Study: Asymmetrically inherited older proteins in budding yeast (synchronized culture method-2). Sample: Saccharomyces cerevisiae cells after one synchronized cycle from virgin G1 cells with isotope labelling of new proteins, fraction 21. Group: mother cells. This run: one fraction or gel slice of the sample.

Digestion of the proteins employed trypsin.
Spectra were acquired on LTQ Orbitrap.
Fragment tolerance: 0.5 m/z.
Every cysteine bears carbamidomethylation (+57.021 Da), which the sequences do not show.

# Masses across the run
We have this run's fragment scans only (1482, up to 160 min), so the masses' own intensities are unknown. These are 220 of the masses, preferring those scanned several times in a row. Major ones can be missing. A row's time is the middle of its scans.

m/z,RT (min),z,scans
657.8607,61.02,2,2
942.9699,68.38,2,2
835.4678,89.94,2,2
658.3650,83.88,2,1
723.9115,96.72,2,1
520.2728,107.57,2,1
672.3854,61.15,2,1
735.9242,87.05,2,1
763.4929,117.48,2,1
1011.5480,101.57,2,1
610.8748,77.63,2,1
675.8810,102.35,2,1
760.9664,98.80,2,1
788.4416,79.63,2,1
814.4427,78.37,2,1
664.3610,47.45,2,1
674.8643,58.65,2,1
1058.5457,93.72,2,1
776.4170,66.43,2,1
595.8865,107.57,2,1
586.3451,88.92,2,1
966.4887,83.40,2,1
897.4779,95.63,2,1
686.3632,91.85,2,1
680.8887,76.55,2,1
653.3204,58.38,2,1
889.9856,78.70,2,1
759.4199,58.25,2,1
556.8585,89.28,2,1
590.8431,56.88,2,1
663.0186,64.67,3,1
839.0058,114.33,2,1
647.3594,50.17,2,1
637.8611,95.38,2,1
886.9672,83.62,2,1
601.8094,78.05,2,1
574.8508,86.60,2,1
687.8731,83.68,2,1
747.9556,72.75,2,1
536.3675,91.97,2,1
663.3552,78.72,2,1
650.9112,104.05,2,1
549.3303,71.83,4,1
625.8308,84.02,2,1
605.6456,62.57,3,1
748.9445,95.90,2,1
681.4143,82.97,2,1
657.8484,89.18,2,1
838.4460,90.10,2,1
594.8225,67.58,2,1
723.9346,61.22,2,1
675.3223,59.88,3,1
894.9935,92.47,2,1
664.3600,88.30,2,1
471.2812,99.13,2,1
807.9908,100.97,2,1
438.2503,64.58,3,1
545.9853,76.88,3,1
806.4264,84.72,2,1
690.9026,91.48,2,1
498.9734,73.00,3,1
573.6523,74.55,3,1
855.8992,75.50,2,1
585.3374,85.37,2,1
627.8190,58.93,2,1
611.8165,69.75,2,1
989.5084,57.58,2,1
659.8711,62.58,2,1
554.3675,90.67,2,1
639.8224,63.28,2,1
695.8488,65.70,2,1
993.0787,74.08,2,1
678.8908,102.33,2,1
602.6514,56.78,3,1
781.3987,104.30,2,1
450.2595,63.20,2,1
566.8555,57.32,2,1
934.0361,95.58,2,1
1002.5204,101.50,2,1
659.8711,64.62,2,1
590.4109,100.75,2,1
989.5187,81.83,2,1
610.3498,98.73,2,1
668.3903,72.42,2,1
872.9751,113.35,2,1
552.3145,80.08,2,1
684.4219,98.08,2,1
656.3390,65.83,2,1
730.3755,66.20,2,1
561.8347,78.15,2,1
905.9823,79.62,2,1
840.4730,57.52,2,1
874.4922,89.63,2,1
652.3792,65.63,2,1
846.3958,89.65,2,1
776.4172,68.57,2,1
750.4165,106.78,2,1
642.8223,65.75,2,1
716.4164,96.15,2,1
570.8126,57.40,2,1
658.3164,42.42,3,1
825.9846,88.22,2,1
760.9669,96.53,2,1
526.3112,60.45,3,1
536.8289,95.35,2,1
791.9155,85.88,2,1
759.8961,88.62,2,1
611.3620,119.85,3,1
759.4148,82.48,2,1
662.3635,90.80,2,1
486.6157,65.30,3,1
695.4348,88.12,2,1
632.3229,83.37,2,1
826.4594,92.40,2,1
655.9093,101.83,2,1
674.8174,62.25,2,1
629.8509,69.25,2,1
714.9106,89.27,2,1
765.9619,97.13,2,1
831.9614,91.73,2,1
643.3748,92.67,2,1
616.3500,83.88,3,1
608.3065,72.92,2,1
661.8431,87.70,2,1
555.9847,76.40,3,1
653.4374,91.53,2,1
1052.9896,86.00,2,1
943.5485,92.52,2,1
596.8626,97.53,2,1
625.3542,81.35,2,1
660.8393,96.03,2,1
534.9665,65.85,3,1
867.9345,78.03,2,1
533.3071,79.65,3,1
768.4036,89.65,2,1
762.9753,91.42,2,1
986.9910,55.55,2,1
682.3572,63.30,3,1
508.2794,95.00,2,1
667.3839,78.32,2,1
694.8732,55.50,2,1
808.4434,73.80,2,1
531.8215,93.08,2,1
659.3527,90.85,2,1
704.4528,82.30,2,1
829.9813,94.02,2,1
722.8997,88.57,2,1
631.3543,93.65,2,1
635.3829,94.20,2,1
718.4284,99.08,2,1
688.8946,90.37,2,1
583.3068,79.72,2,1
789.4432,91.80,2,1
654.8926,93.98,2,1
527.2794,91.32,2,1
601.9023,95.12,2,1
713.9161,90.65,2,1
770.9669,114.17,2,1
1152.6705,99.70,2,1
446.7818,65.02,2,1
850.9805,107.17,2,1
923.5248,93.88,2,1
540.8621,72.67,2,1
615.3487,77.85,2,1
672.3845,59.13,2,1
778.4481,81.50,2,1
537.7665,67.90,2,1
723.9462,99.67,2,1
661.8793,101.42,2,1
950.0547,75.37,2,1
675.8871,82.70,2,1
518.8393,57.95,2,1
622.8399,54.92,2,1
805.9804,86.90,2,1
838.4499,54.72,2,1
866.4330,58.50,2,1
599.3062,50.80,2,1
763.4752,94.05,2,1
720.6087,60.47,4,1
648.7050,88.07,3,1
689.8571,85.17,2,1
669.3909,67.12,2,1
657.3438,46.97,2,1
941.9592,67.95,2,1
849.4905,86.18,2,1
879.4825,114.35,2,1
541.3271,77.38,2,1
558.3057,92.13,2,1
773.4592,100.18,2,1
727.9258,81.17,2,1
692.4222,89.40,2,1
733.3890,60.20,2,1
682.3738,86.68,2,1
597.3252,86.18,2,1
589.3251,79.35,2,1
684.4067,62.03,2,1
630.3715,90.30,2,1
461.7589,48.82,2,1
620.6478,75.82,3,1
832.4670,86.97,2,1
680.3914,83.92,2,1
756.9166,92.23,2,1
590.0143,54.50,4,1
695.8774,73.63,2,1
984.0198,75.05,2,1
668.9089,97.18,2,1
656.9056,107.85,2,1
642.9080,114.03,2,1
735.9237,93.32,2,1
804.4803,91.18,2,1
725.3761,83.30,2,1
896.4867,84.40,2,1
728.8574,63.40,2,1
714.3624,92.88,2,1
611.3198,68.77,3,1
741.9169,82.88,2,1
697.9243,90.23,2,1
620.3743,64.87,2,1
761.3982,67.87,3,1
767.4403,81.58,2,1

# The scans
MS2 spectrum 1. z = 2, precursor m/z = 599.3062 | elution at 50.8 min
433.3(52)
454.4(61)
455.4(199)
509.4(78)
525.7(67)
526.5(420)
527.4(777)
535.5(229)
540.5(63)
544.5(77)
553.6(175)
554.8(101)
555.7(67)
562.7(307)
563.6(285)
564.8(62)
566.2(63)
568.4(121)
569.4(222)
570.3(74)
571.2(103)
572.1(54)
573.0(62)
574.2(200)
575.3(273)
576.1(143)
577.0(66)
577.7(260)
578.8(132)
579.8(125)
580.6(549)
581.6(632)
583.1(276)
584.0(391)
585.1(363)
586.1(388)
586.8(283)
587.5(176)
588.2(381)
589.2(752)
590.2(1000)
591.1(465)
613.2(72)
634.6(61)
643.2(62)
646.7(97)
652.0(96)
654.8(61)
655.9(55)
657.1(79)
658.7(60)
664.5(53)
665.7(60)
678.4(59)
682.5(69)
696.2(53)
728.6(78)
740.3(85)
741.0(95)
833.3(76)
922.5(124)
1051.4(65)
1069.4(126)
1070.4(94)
Ions assigned:
433.3	y7^2+
922.5	y8 +G
1069.4	y9 +F
535.5	y9^2+
833.3	b7
526.5	b9^2+ or y9-H2O^2+
590.2	prec-H2O^2+
1070.4	y9 M+1
Sequences that fit:
1. KFGHAYEAFK: 98%
Source protein: Eukaryotic translation initiation factor 2 subunit alpha (SUI2, P20459)

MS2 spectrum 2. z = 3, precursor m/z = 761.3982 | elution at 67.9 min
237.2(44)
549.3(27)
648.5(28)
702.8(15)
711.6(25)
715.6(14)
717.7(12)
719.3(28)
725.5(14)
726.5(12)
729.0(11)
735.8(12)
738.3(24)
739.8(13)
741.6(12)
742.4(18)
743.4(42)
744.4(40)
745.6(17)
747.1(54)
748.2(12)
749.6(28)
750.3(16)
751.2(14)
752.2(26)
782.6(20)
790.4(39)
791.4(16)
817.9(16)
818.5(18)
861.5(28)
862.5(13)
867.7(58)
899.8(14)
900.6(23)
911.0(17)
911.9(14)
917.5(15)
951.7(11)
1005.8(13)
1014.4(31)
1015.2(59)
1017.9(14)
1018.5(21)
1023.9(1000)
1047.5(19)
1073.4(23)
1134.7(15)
Ions assigned:
648.5	y6
719.3	y7 +A
790.4	y8 +A
861.5	y9 +A
1023.9	y20^2+
237.2	b2 +HV
711.6	b13^2+
747.1	b14^2+ +A
782.6	b15^2+ +A
791.4	y8 M+1
862.5	y9 M+1
Sequences that fit:
1. HVPSKPVSNTTSWAAAVSVDTK: 99%
Source protein: RNA polymerase II degradation factor 1 (DEF1, P35732)

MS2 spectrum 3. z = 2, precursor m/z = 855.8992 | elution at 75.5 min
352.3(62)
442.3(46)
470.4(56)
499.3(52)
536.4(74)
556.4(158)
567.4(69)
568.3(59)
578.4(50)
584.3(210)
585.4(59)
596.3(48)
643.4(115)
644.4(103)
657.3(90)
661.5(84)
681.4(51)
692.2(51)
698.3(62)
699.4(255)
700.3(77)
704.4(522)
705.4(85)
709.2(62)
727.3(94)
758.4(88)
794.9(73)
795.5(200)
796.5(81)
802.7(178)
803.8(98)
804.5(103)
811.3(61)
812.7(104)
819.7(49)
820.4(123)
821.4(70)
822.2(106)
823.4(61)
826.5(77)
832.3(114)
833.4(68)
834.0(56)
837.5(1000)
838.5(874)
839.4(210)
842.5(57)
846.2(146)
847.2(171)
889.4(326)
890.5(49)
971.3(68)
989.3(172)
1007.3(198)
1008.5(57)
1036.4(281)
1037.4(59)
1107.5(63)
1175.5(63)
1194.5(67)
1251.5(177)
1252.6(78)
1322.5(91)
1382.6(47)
Ions assigned:
704.4	y7
832.3	y8 +Q
889.4	y9 +G
1036.4	y10 +F
1107.5	y11 +A
1194.5	y12 +S
1251.5	y13 +G
1382.6	y14 +M
822.2	b9
1007.3	b11 +GQ
1175.5	b13 +PA
1322.5	b14 +F
657.3	b8-H2O
989.3	b11-H2O
705.4	y7 M+1
823.4	b9 M+1
833.4	y8 M+1
890.5	y9 M+1
1008.5	b11 M+1
1037.4	y10 M+1
1252.6	y13 M+1
Sequences that fit:
1. SPGSMGSAFGQPAFGANK: 99%
Source protein: Nucleoporin NUP42 (NUP42, P49686)

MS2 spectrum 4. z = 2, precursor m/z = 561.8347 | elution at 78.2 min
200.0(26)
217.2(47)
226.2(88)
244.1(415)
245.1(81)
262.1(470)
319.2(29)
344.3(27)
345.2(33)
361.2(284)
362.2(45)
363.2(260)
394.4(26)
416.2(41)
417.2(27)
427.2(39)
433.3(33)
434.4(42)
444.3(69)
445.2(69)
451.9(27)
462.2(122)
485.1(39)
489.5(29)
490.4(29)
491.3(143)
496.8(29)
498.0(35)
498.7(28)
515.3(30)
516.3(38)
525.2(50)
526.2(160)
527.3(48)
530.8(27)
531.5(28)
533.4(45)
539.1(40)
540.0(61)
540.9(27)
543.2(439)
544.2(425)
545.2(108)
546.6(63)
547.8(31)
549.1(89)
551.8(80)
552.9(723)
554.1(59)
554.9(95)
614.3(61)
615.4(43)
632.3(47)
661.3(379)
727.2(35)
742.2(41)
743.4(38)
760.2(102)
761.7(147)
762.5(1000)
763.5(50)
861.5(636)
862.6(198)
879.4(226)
Ions assigned:
363.2	y3 +LPK(+6)
491.3	y4 +Q
661.3	y6 +VA
762.5	y7 +T
861.5	y8 +V
262.1	b2 +FN
361.2	b3 +V
462.2	b4 +T
632.3	b6 +VA
760.2	b7 +Q
345.2	y3-H2O
244.1	b2-H2O
444.3	b4-H2O
445.2	b4-NH3
543.2	b5-H2O
614.3	b6-H2O
552.9	prec-H2O^2+
362.2	b3 M+1
763.5	y7 M+1
862.6	y8 M+1
Sequences that fit:
1. FNVTVAQLPK(+6): 98%
Source protein: CDP-diacylglycerol--serine O-phosphatidyltransferase (CHO1, P08456)

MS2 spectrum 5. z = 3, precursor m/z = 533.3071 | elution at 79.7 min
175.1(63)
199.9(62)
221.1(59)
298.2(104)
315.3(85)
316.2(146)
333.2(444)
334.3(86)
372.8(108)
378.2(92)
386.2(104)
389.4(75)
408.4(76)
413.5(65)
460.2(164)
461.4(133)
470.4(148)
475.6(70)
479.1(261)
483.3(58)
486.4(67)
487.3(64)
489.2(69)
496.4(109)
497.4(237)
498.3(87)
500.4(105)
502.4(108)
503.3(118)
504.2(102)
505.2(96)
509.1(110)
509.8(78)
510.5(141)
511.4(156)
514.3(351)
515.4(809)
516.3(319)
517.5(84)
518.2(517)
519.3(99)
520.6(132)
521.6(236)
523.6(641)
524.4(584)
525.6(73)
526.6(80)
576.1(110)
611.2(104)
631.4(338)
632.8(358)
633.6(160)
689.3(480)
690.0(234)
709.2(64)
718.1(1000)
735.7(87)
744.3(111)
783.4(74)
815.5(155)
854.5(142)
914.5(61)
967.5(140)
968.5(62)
Ions assigned:
518.2	y4
631.4	y5 +I
372.8	y6^2+ +L
815.5	y7 +A
408.4	y7^2+
914.5	y8 +V
576.1	y10^2+ +HV
632.8	y11^2+ +N
689.3	y12^2+ +L
460.2	y12^3+
718.1	y13^2+ +G
221.1	b2 +YG
783.4	b7
854.5	b8 +A
967.5	b9 +L
316.2	y5^2+ or b3-H2O
519.3	y4 M+1
968.5	b9 M+1
Sequences that fit:
1. YGLNHVVALIENKK: 99%
Source protein: Large ribosomal subunit protein eL8A (RPL8A, P17076)

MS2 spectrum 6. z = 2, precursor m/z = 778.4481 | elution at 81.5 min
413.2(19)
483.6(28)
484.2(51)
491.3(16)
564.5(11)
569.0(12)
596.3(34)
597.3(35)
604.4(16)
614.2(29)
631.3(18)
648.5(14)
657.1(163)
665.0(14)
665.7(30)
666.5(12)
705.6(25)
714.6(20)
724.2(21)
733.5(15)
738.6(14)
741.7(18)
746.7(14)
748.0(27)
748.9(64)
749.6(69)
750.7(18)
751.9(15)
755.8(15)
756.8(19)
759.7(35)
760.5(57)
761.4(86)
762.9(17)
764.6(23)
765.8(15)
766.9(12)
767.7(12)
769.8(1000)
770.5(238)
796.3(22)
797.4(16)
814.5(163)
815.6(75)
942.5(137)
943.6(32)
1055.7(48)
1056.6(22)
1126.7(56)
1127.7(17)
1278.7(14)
Ions assigned:
814.5	y7
942.5	y8 +K
1055.7	y9 +I
1126.7	y10 +A
657.1	y12^2+ +SV
714.6	y13^2+ +D
614.2	b6
484.2	b5-NH3
596.3	b6-H2O
597.3	b6-NH3
769.8	prec-H2O^2+
815.6	y7 M+1
943.6	y8 M+1
1056.6	y9 M+1
1127.7	y10 M+1
Sequences that fit:
1. QDSVAIKPIINVMK: 99%
Source protein: ATP-dependent RNA helicase ROK1 (ROK1, P45818)

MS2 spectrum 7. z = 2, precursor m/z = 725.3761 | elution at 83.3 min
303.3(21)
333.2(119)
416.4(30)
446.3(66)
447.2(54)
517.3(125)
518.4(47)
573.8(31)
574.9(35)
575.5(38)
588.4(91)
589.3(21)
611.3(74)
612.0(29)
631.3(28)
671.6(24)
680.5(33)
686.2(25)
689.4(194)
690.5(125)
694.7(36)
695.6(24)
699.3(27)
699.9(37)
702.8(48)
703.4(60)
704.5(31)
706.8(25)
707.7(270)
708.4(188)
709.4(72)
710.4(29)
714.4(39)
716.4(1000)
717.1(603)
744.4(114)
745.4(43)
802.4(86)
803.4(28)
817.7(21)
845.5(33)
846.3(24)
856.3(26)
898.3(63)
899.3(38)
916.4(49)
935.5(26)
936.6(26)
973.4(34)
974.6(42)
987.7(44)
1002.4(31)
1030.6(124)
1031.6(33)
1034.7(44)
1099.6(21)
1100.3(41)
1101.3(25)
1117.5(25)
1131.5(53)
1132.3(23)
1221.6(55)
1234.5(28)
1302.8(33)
Ions assigned:
333.2	y3 +GTR
446.3	y4 +L
588.4	y6 +AA
689.4	y7 +T
802.4	y8 +L
1030.6	y11 +GGN
631.3	b7-NH3
744.4	b8-NH3
845.5	b9-NH3
1099.6	b12-H2O
517.3	y5 or b6-NH3
716.4	prec-H2O^2+
589.3	y6 M+1
745.4	b8-NH3 M+1
803.4	y8 M+1
1031.6	y11 M+1
Sequences that fit:
1. QSGFGGNLTAALGTR: 99%
Source protein: Protein FMP52, mitochondrial (FMP52, P40008)

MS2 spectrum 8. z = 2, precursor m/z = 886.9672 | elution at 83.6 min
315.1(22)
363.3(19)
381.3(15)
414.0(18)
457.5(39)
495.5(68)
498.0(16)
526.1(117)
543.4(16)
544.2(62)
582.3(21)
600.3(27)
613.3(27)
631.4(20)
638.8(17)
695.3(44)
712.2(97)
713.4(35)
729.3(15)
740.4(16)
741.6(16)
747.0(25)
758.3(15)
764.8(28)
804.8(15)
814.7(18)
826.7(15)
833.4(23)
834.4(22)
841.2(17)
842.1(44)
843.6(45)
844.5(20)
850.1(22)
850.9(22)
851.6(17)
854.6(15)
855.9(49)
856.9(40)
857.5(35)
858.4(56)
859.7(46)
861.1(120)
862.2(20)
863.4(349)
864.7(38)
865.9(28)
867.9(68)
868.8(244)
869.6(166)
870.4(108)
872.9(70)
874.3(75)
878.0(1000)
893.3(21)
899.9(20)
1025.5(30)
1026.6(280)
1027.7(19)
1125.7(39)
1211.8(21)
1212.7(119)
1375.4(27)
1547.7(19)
Ions assigned:
495.5	y4
695.3	y6 +SI
863.4	y8 +PA
1026.6	y9 +Y
1125.7	y10 +V
1212.7	y11 +S
544.2	b5-NH3
893.3	b8-NH3
878.0	prec-H2O^2+
1027.7	y9 M+1
Sequences that fit:
1. QPATYSVYPASISLNR(+6): 99%
Source protein: RFX-like DNA-binding protein RFX1 (RFX1, P48743)

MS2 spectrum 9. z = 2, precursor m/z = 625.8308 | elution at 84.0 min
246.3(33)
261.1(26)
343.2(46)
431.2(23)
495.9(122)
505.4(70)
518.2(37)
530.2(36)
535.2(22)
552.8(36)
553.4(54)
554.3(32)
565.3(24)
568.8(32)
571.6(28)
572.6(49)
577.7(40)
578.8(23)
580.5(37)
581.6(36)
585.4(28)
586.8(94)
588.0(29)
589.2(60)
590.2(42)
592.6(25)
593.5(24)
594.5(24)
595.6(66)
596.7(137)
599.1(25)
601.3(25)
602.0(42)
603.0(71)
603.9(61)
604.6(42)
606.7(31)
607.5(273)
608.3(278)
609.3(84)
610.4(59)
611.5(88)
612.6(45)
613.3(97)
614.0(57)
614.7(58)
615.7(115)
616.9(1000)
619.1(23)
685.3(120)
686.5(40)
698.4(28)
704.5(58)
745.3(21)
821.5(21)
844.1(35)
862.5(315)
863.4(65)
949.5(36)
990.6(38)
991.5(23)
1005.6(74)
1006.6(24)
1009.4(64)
Ions assigned:
261.1	y2 +NK
704.5	y6
862.5	y8 +GT
990.6	b9
530.2	b5-NH3
616.9	prec-H2O^2+
863.4	y8 M+1
Sequences that fit:
1. QIFGTWSGINK: 99%
Source protein: Uncharacterized protein YGR127W (YGR127W, P53275)

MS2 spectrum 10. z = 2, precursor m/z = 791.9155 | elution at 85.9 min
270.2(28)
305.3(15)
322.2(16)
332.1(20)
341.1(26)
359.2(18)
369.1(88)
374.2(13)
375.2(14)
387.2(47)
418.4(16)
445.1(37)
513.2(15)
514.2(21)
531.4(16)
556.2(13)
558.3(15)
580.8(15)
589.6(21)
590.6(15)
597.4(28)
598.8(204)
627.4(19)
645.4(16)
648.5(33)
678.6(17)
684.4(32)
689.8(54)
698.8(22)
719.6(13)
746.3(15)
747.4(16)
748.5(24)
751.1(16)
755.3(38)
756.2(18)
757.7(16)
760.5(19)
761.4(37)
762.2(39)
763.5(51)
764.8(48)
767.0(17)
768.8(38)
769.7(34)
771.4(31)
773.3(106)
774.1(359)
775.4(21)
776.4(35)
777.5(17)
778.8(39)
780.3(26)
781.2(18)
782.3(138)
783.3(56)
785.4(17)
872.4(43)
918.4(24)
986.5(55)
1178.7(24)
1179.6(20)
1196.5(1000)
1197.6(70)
Ions assigned:
684.4	y5
785.4	y6 +T
872.4	y7 +S
1196.5	y10 +PIN
598.8	y10^2+
648.5	y11^2+ +V
698.8	y12^2+ +T
387.2	b4
270.2	b3-H2O
369.1	b4-H2O
780.3	b8-H2O
1197.6	y10 M+1
Sequences that fit:
1. VSTVPINSTSFQFR: 99%
Source protein: MYG1 protein YER156C (YER156C, P40093)

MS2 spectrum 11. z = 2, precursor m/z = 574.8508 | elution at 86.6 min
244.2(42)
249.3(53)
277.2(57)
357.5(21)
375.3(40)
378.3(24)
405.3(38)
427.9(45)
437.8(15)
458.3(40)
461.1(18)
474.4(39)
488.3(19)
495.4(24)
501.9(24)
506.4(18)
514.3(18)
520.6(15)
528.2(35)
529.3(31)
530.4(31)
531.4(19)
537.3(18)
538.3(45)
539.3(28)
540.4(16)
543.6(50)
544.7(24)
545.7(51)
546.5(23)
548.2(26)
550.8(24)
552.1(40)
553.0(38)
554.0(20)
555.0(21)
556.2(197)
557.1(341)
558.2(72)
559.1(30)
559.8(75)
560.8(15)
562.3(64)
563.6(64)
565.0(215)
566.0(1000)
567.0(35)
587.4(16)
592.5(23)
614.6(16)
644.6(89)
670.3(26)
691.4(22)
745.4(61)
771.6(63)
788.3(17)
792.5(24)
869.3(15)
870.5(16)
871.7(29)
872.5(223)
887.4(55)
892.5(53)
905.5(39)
Ions assigned:
244.2	y2 +PK
458.3	y4 +TI
557.1	y5 +V
771.6	y7 +TL
872.5	y8 +T
277.2	b2 +YL
378.3	b3 +T
592.5	b5 +TL
691.4	b6 +V
792.5	b7 +T
905.5	b8 +I
249.3	a2
566.0	prec-H2O^2+
558.2	y5 M+1
Sequences that fit:
1. YLTTLVTIPK: 99%
Source protein: Protein SLA2 (SLA2, P33338)

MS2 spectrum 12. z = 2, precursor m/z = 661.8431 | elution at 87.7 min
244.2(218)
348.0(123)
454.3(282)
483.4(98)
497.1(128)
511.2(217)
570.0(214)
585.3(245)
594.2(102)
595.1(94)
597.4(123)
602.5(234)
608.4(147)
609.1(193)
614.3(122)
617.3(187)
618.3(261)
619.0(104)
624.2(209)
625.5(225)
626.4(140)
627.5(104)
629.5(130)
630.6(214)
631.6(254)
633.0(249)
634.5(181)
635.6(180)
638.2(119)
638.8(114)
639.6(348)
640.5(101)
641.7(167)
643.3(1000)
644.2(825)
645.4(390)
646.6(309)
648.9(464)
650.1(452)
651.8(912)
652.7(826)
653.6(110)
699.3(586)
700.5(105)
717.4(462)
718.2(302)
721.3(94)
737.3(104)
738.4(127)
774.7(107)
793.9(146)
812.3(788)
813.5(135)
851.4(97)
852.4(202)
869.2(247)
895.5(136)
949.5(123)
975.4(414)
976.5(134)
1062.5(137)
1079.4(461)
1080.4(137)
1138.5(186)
Ions assigned:
244.2	y2 +PK
454.3	y4 +PI
585.3	y5 +M
699.3	y6 +N
812.3	y7 +I
975.4	y8 +Y
1138.5	y9 +Y
570.0	y9^2+
618.3	y10^2+ +P
348.0	b3 +SPY
511.2	b4 +Y
624.2	b5 +I
738.4	b6 +N
869.2	b7 +M
1079.4	b9 +PI
721.3	b6-NH3
851.4	b7-H2O
852.4	b7-NH3
1062.5	b9-NH3
700.5	y6 M+1
813.5	y7 M+1
976.5	y8 M+1
1080.4	b9 M+1
Sequences that fit:
1. SPYYINMPIPK: 99%
Source protein: Regulator of the glycerol channel 1 (RGC1, Q06108)

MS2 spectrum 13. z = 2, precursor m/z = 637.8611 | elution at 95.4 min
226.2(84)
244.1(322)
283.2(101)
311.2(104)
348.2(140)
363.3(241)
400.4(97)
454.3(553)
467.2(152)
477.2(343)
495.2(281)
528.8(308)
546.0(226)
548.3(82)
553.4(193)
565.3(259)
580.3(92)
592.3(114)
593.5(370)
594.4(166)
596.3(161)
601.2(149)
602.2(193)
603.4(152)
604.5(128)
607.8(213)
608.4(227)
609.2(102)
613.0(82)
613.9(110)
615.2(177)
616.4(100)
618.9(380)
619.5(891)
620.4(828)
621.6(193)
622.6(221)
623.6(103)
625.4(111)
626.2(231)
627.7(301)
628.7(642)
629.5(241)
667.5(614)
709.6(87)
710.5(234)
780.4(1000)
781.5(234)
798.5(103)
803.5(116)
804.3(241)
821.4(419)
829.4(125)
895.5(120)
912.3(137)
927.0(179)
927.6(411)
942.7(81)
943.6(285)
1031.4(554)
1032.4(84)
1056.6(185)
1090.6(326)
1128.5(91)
Ions assigned:
244.1	y2 +PK
454.3	y4 +PI
553.4	y5 +V
667.5	y6 +N
780.4	y7 +I
927.6	y8 +F
1090.6	y9 +Y
546.0	y9^2+
348.2	b3 +SPY
495.2	b4 +F
608.4	b5 +I
821.4	b7 +NV
1031.4	b9 +PI
1128.5	b10 +P
226.2	y2-H2O
477.2	b4-H2O
804.3	b7-NH3
467.2	a4
580.3	a5
628.7	prec-H2O^2+
781.5	y7 M+1
1032.4	b9 M+1
Sequences that fit:
1. SPYFINVPIPK: 99%
Source protein: Activator of SKN7 protein 10 (ASK10, P48361)

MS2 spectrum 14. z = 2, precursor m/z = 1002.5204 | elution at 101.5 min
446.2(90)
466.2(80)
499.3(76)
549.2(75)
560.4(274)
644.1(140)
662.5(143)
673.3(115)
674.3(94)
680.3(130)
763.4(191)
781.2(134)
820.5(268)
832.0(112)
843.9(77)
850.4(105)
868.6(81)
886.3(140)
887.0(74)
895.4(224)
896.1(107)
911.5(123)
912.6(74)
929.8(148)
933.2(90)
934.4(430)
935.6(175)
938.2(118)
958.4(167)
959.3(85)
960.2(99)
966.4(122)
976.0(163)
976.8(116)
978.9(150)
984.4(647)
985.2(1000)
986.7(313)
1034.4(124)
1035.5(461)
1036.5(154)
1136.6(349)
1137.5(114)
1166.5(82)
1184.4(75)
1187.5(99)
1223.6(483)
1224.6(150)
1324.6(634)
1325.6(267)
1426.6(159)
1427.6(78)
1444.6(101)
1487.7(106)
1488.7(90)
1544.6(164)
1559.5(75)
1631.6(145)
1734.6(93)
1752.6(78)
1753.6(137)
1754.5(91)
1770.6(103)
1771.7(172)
Ions assigned:
446.2	y4
560.4	y5 +N
673.3	y6 +L
820.5	y7 +F
934.4	y8 +N
1035.5	y9 +T
1136.6	y10 +T
1223.6	y11 +S
1324.6	y12 +T
1487.7	y13 +Y
1544.6	y14 +G
1631.6	y15 +S
895.4	y17^2+ +SA
680.3	b7
781.2	b8 +T
1184.4	b12
1444.6	b14 +FL
499.3	b6-H2O
763.4	b8-H2O
850.4	b9-H2O
1166.5	b12-H2O
1426.6	b14-H2O
1752.6	b17-H2O
1753.6	b17-NH3
1036.5	y9 M+1
1137.5	y10 M+1
1224.6	y11 M+1
1325.6	y12 M+1
1488.7	y13 M+1
1754.5	b17-NH3 M+1
Sequences that fit:
1. TLSASGYTSTTNFLNLVSK: 99%
Source protein: Aminopeptidase 2, mitochondrial (APE2, P32454)

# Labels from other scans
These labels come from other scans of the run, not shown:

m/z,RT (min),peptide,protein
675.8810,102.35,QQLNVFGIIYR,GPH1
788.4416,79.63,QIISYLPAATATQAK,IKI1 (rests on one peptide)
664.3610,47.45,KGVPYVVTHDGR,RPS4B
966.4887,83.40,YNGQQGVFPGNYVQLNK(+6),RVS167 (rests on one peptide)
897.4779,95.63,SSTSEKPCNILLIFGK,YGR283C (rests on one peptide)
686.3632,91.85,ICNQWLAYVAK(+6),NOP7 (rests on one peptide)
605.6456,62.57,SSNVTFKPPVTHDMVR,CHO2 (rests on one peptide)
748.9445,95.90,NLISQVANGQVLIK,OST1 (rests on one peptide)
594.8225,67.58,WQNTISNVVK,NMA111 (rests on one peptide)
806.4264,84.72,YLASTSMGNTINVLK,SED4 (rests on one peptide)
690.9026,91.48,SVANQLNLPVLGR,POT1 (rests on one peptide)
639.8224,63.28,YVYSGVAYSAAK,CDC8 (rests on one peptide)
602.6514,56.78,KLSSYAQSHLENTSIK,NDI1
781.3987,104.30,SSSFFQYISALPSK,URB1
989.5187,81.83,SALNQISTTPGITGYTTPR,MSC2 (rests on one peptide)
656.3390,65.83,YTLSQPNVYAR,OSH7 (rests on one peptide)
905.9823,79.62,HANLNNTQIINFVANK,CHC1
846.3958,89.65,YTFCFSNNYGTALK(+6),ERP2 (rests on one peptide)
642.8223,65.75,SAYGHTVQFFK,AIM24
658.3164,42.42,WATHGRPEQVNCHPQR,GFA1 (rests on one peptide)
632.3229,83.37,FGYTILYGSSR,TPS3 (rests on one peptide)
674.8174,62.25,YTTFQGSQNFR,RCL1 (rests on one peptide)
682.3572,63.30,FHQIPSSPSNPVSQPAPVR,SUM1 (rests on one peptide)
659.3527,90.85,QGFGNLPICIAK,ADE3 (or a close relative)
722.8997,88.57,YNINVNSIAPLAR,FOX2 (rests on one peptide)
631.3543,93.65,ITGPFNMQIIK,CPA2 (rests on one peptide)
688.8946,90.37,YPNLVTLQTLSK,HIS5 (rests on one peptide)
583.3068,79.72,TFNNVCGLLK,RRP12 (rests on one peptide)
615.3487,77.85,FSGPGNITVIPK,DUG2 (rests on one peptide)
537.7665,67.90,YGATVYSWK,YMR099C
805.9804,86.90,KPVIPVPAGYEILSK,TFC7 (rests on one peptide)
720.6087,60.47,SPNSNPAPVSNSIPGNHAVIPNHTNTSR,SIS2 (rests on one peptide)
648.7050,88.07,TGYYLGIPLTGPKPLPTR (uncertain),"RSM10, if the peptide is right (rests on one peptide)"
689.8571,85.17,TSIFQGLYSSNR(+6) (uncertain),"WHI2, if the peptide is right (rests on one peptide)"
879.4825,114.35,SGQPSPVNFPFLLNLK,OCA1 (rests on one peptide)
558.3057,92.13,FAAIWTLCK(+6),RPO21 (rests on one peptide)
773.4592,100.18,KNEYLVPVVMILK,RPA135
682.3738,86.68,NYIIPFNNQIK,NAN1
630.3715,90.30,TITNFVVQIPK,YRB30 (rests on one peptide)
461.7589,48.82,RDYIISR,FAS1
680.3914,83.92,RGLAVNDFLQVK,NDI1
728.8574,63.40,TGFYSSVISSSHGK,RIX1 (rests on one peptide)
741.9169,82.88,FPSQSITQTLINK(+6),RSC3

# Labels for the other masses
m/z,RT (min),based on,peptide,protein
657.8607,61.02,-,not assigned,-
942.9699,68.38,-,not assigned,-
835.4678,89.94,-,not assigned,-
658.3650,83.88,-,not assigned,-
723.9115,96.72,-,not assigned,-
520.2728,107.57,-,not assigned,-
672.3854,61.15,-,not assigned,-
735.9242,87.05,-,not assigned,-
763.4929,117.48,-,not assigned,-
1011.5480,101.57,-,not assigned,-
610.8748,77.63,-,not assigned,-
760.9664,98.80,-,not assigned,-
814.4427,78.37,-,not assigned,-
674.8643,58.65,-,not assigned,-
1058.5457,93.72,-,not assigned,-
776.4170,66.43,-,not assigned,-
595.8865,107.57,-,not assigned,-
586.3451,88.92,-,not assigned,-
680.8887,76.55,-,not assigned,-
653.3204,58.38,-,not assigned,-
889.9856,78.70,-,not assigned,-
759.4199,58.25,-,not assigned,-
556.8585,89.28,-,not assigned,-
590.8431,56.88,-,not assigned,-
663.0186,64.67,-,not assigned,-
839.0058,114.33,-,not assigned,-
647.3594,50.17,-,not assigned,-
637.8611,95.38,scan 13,SPYFINVPIPK,ASK10
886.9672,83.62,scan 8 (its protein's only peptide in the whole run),QPATYSVYPASISLNR(+6),RFX1 (rests on one peptide)
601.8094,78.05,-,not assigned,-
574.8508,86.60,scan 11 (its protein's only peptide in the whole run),YLTTLVTIPK,SLA2 (rests on one peptide)
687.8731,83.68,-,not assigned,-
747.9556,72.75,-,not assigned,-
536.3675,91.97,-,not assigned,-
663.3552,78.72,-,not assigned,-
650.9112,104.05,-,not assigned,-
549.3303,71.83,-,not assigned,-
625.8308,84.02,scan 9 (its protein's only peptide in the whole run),QIFGTWSGINK,YGR127W (rests on one peptide)
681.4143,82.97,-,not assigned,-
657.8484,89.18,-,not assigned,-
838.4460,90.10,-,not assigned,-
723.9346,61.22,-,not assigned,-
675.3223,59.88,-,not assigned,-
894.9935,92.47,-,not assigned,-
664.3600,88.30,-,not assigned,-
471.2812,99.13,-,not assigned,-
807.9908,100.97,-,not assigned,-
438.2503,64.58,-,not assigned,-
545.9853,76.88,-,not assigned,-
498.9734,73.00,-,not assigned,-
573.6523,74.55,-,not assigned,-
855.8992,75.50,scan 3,SPGSMGSAFGQPAFGANK,NUP42
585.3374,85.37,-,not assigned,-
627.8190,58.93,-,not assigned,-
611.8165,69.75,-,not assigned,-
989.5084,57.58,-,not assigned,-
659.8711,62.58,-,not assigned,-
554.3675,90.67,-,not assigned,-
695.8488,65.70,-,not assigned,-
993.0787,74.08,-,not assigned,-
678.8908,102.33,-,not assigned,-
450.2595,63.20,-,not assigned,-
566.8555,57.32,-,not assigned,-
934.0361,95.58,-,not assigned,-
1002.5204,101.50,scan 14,TLSASGYTSTTNFLNLVSK,APE2
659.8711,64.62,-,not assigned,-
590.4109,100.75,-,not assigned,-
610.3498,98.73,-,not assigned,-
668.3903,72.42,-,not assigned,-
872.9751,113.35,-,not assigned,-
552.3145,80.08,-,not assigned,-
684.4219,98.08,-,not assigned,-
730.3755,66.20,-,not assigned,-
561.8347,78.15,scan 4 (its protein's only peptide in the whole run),FNVTVAQLPK(+6),CHO1 (rests on one peptide)
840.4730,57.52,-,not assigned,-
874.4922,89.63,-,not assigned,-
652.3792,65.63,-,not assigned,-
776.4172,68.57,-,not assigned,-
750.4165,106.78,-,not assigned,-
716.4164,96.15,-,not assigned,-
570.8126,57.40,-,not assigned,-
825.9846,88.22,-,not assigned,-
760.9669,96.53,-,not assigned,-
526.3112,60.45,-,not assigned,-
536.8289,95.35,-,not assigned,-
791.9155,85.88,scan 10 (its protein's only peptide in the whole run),VSTVPINSTSFQFR,YER156C (rests on one peptide)
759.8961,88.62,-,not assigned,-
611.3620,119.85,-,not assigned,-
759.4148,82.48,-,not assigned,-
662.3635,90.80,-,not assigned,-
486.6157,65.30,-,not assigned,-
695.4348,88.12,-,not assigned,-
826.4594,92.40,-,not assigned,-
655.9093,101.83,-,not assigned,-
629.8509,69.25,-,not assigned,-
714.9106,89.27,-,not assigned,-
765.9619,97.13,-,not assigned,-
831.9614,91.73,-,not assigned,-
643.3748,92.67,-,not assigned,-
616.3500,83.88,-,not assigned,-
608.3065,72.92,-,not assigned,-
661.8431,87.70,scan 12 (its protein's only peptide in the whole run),SPYYINMPIPK,RGC1 (rests on one peptide)
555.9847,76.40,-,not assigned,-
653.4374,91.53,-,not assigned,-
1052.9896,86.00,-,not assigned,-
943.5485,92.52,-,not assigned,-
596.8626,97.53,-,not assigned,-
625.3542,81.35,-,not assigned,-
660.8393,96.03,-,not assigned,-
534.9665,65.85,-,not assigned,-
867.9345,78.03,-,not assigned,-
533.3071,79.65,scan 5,YGLNHVVALIENKK,RPL8A
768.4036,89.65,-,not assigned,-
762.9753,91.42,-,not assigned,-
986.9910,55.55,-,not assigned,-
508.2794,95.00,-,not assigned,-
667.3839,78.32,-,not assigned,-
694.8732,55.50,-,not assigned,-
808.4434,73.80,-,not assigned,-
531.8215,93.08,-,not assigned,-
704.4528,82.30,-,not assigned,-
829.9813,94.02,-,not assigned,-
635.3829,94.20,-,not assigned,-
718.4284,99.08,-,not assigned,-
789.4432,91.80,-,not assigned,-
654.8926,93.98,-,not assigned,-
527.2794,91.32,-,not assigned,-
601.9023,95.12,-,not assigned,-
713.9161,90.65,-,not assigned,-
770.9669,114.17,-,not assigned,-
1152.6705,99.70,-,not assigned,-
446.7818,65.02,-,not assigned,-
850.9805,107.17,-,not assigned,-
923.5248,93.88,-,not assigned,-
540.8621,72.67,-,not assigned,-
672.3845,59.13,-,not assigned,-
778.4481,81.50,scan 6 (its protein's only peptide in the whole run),QDSVAIKPIINVMK,ROK1 (rests on one peptide)
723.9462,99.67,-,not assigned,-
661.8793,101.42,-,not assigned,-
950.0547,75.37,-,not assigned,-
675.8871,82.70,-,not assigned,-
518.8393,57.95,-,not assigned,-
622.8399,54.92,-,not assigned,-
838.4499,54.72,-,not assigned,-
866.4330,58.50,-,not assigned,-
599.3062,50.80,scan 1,KFGHAYEAFK,SUI2
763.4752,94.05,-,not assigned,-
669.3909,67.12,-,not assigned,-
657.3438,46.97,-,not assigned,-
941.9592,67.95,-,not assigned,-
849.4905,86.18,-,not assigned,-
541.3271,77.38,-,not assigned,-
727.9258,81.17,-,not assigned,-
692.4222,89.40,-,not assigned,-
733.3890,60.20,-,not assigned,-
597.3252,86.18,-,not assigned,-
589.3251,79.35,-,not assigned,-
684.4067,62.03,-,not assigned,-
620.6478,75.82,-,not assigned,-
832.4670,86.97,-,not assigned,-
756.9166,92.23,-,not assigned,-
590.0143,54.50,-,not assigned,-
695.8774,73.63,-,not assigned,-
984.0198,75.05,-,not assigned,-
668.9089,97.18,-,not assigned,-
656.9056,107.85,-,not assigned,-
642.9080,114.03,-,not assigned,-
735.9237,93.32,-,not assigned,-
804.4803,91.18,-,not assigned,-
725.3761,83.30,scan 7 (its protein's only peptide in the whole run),QSGFGGNLTAALGTR,FMP52 (rests on one peptide)
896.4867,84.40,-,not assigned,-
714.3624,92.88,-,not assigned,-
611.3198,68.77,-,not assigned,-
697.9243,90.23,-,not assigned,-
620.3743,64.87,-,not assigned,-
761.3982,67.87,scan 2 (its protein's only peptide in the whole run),HVPSKPVSNTTSWAAAVSVDTK,DEF1 (rests on one peptide)
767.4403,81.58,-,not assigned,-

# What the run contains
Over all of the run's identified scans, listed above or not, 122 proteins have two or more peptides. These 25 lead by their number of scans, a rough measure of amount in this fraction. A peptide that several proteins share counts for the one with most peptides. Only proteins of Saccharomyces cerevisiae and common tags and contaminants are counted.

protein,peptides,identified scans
"Fructose-bisphosphate aldolase (FBA1, P14540)",2,18
"Keratin, type II cytoskeletal 1 (KRT1, P04264, Homo sapiens), a common contaminant",7,8
"Fatty acid synthase subunit beta (FAS1, P07149)",6,8
"Non-selective voltage-gated ion channel 1 (POR1, P04840)",4,7
"Elongation factor 3A (YEF3, P16521)",3,7
"Large ribosomal subunit protein uL11A (RPL12A, P0CX53)",2,7
"Pyruvate decarboxylase isozyme 1 (PDC1, P06169)",4,6
"Large ribosomal subunit protein uL4A (RPL4A, P10664)",4,5
"Pyruvate kinase 1 (CDC19, P00549)",3,5
"Small ribosomal subunit protein uS2B (RPS0B, P46654) (or a close relative)",2,5
"Malate dehydrogenase, mitochondrial (MDH1, P17505)",4,4
"Nucleoporin NSP1 (NSP1, P14907)",4,4
"Isoleucine--tRNA ligase, cytoplasmic (ILS1, P09436)",4,4
"Acetyl-CoA acetyltransferase (ERG10, P41338)",3,4
"Transcriptional modulator WTM1 (WTM1, Q12363)",3,4
"Eukaryotic translation initiation factor 3 subunit A (RPG1, P38249)",2,4
"Glyceraldehyde-3-phosphate dehydrogenase 1 (TDH1, P00360) (or a close relative)",2,4
"WW domain-containing protein WWM1 (WWM1, P43582)",2,4
"Small ribosomal subunit protein eS4B (RPS4B, P0CX36)",2,4
"Cystathionine beta-synthase (CYS4, P32582)",3,3
"Histone H4 (HHF1, P02309)",3,3
"Pentafunctional AROM polypeptide (ARO1, P08566)",3,3
"Large ribosomal subunit protein eL8A (RPL8A, P17076)",3,3
"NET1-associated nuclear protein 1 (NAN1, Q02931)",3,3
"DNA-directed RNA polymerase II subunit RPB2 (RPB2, P08518)",3,3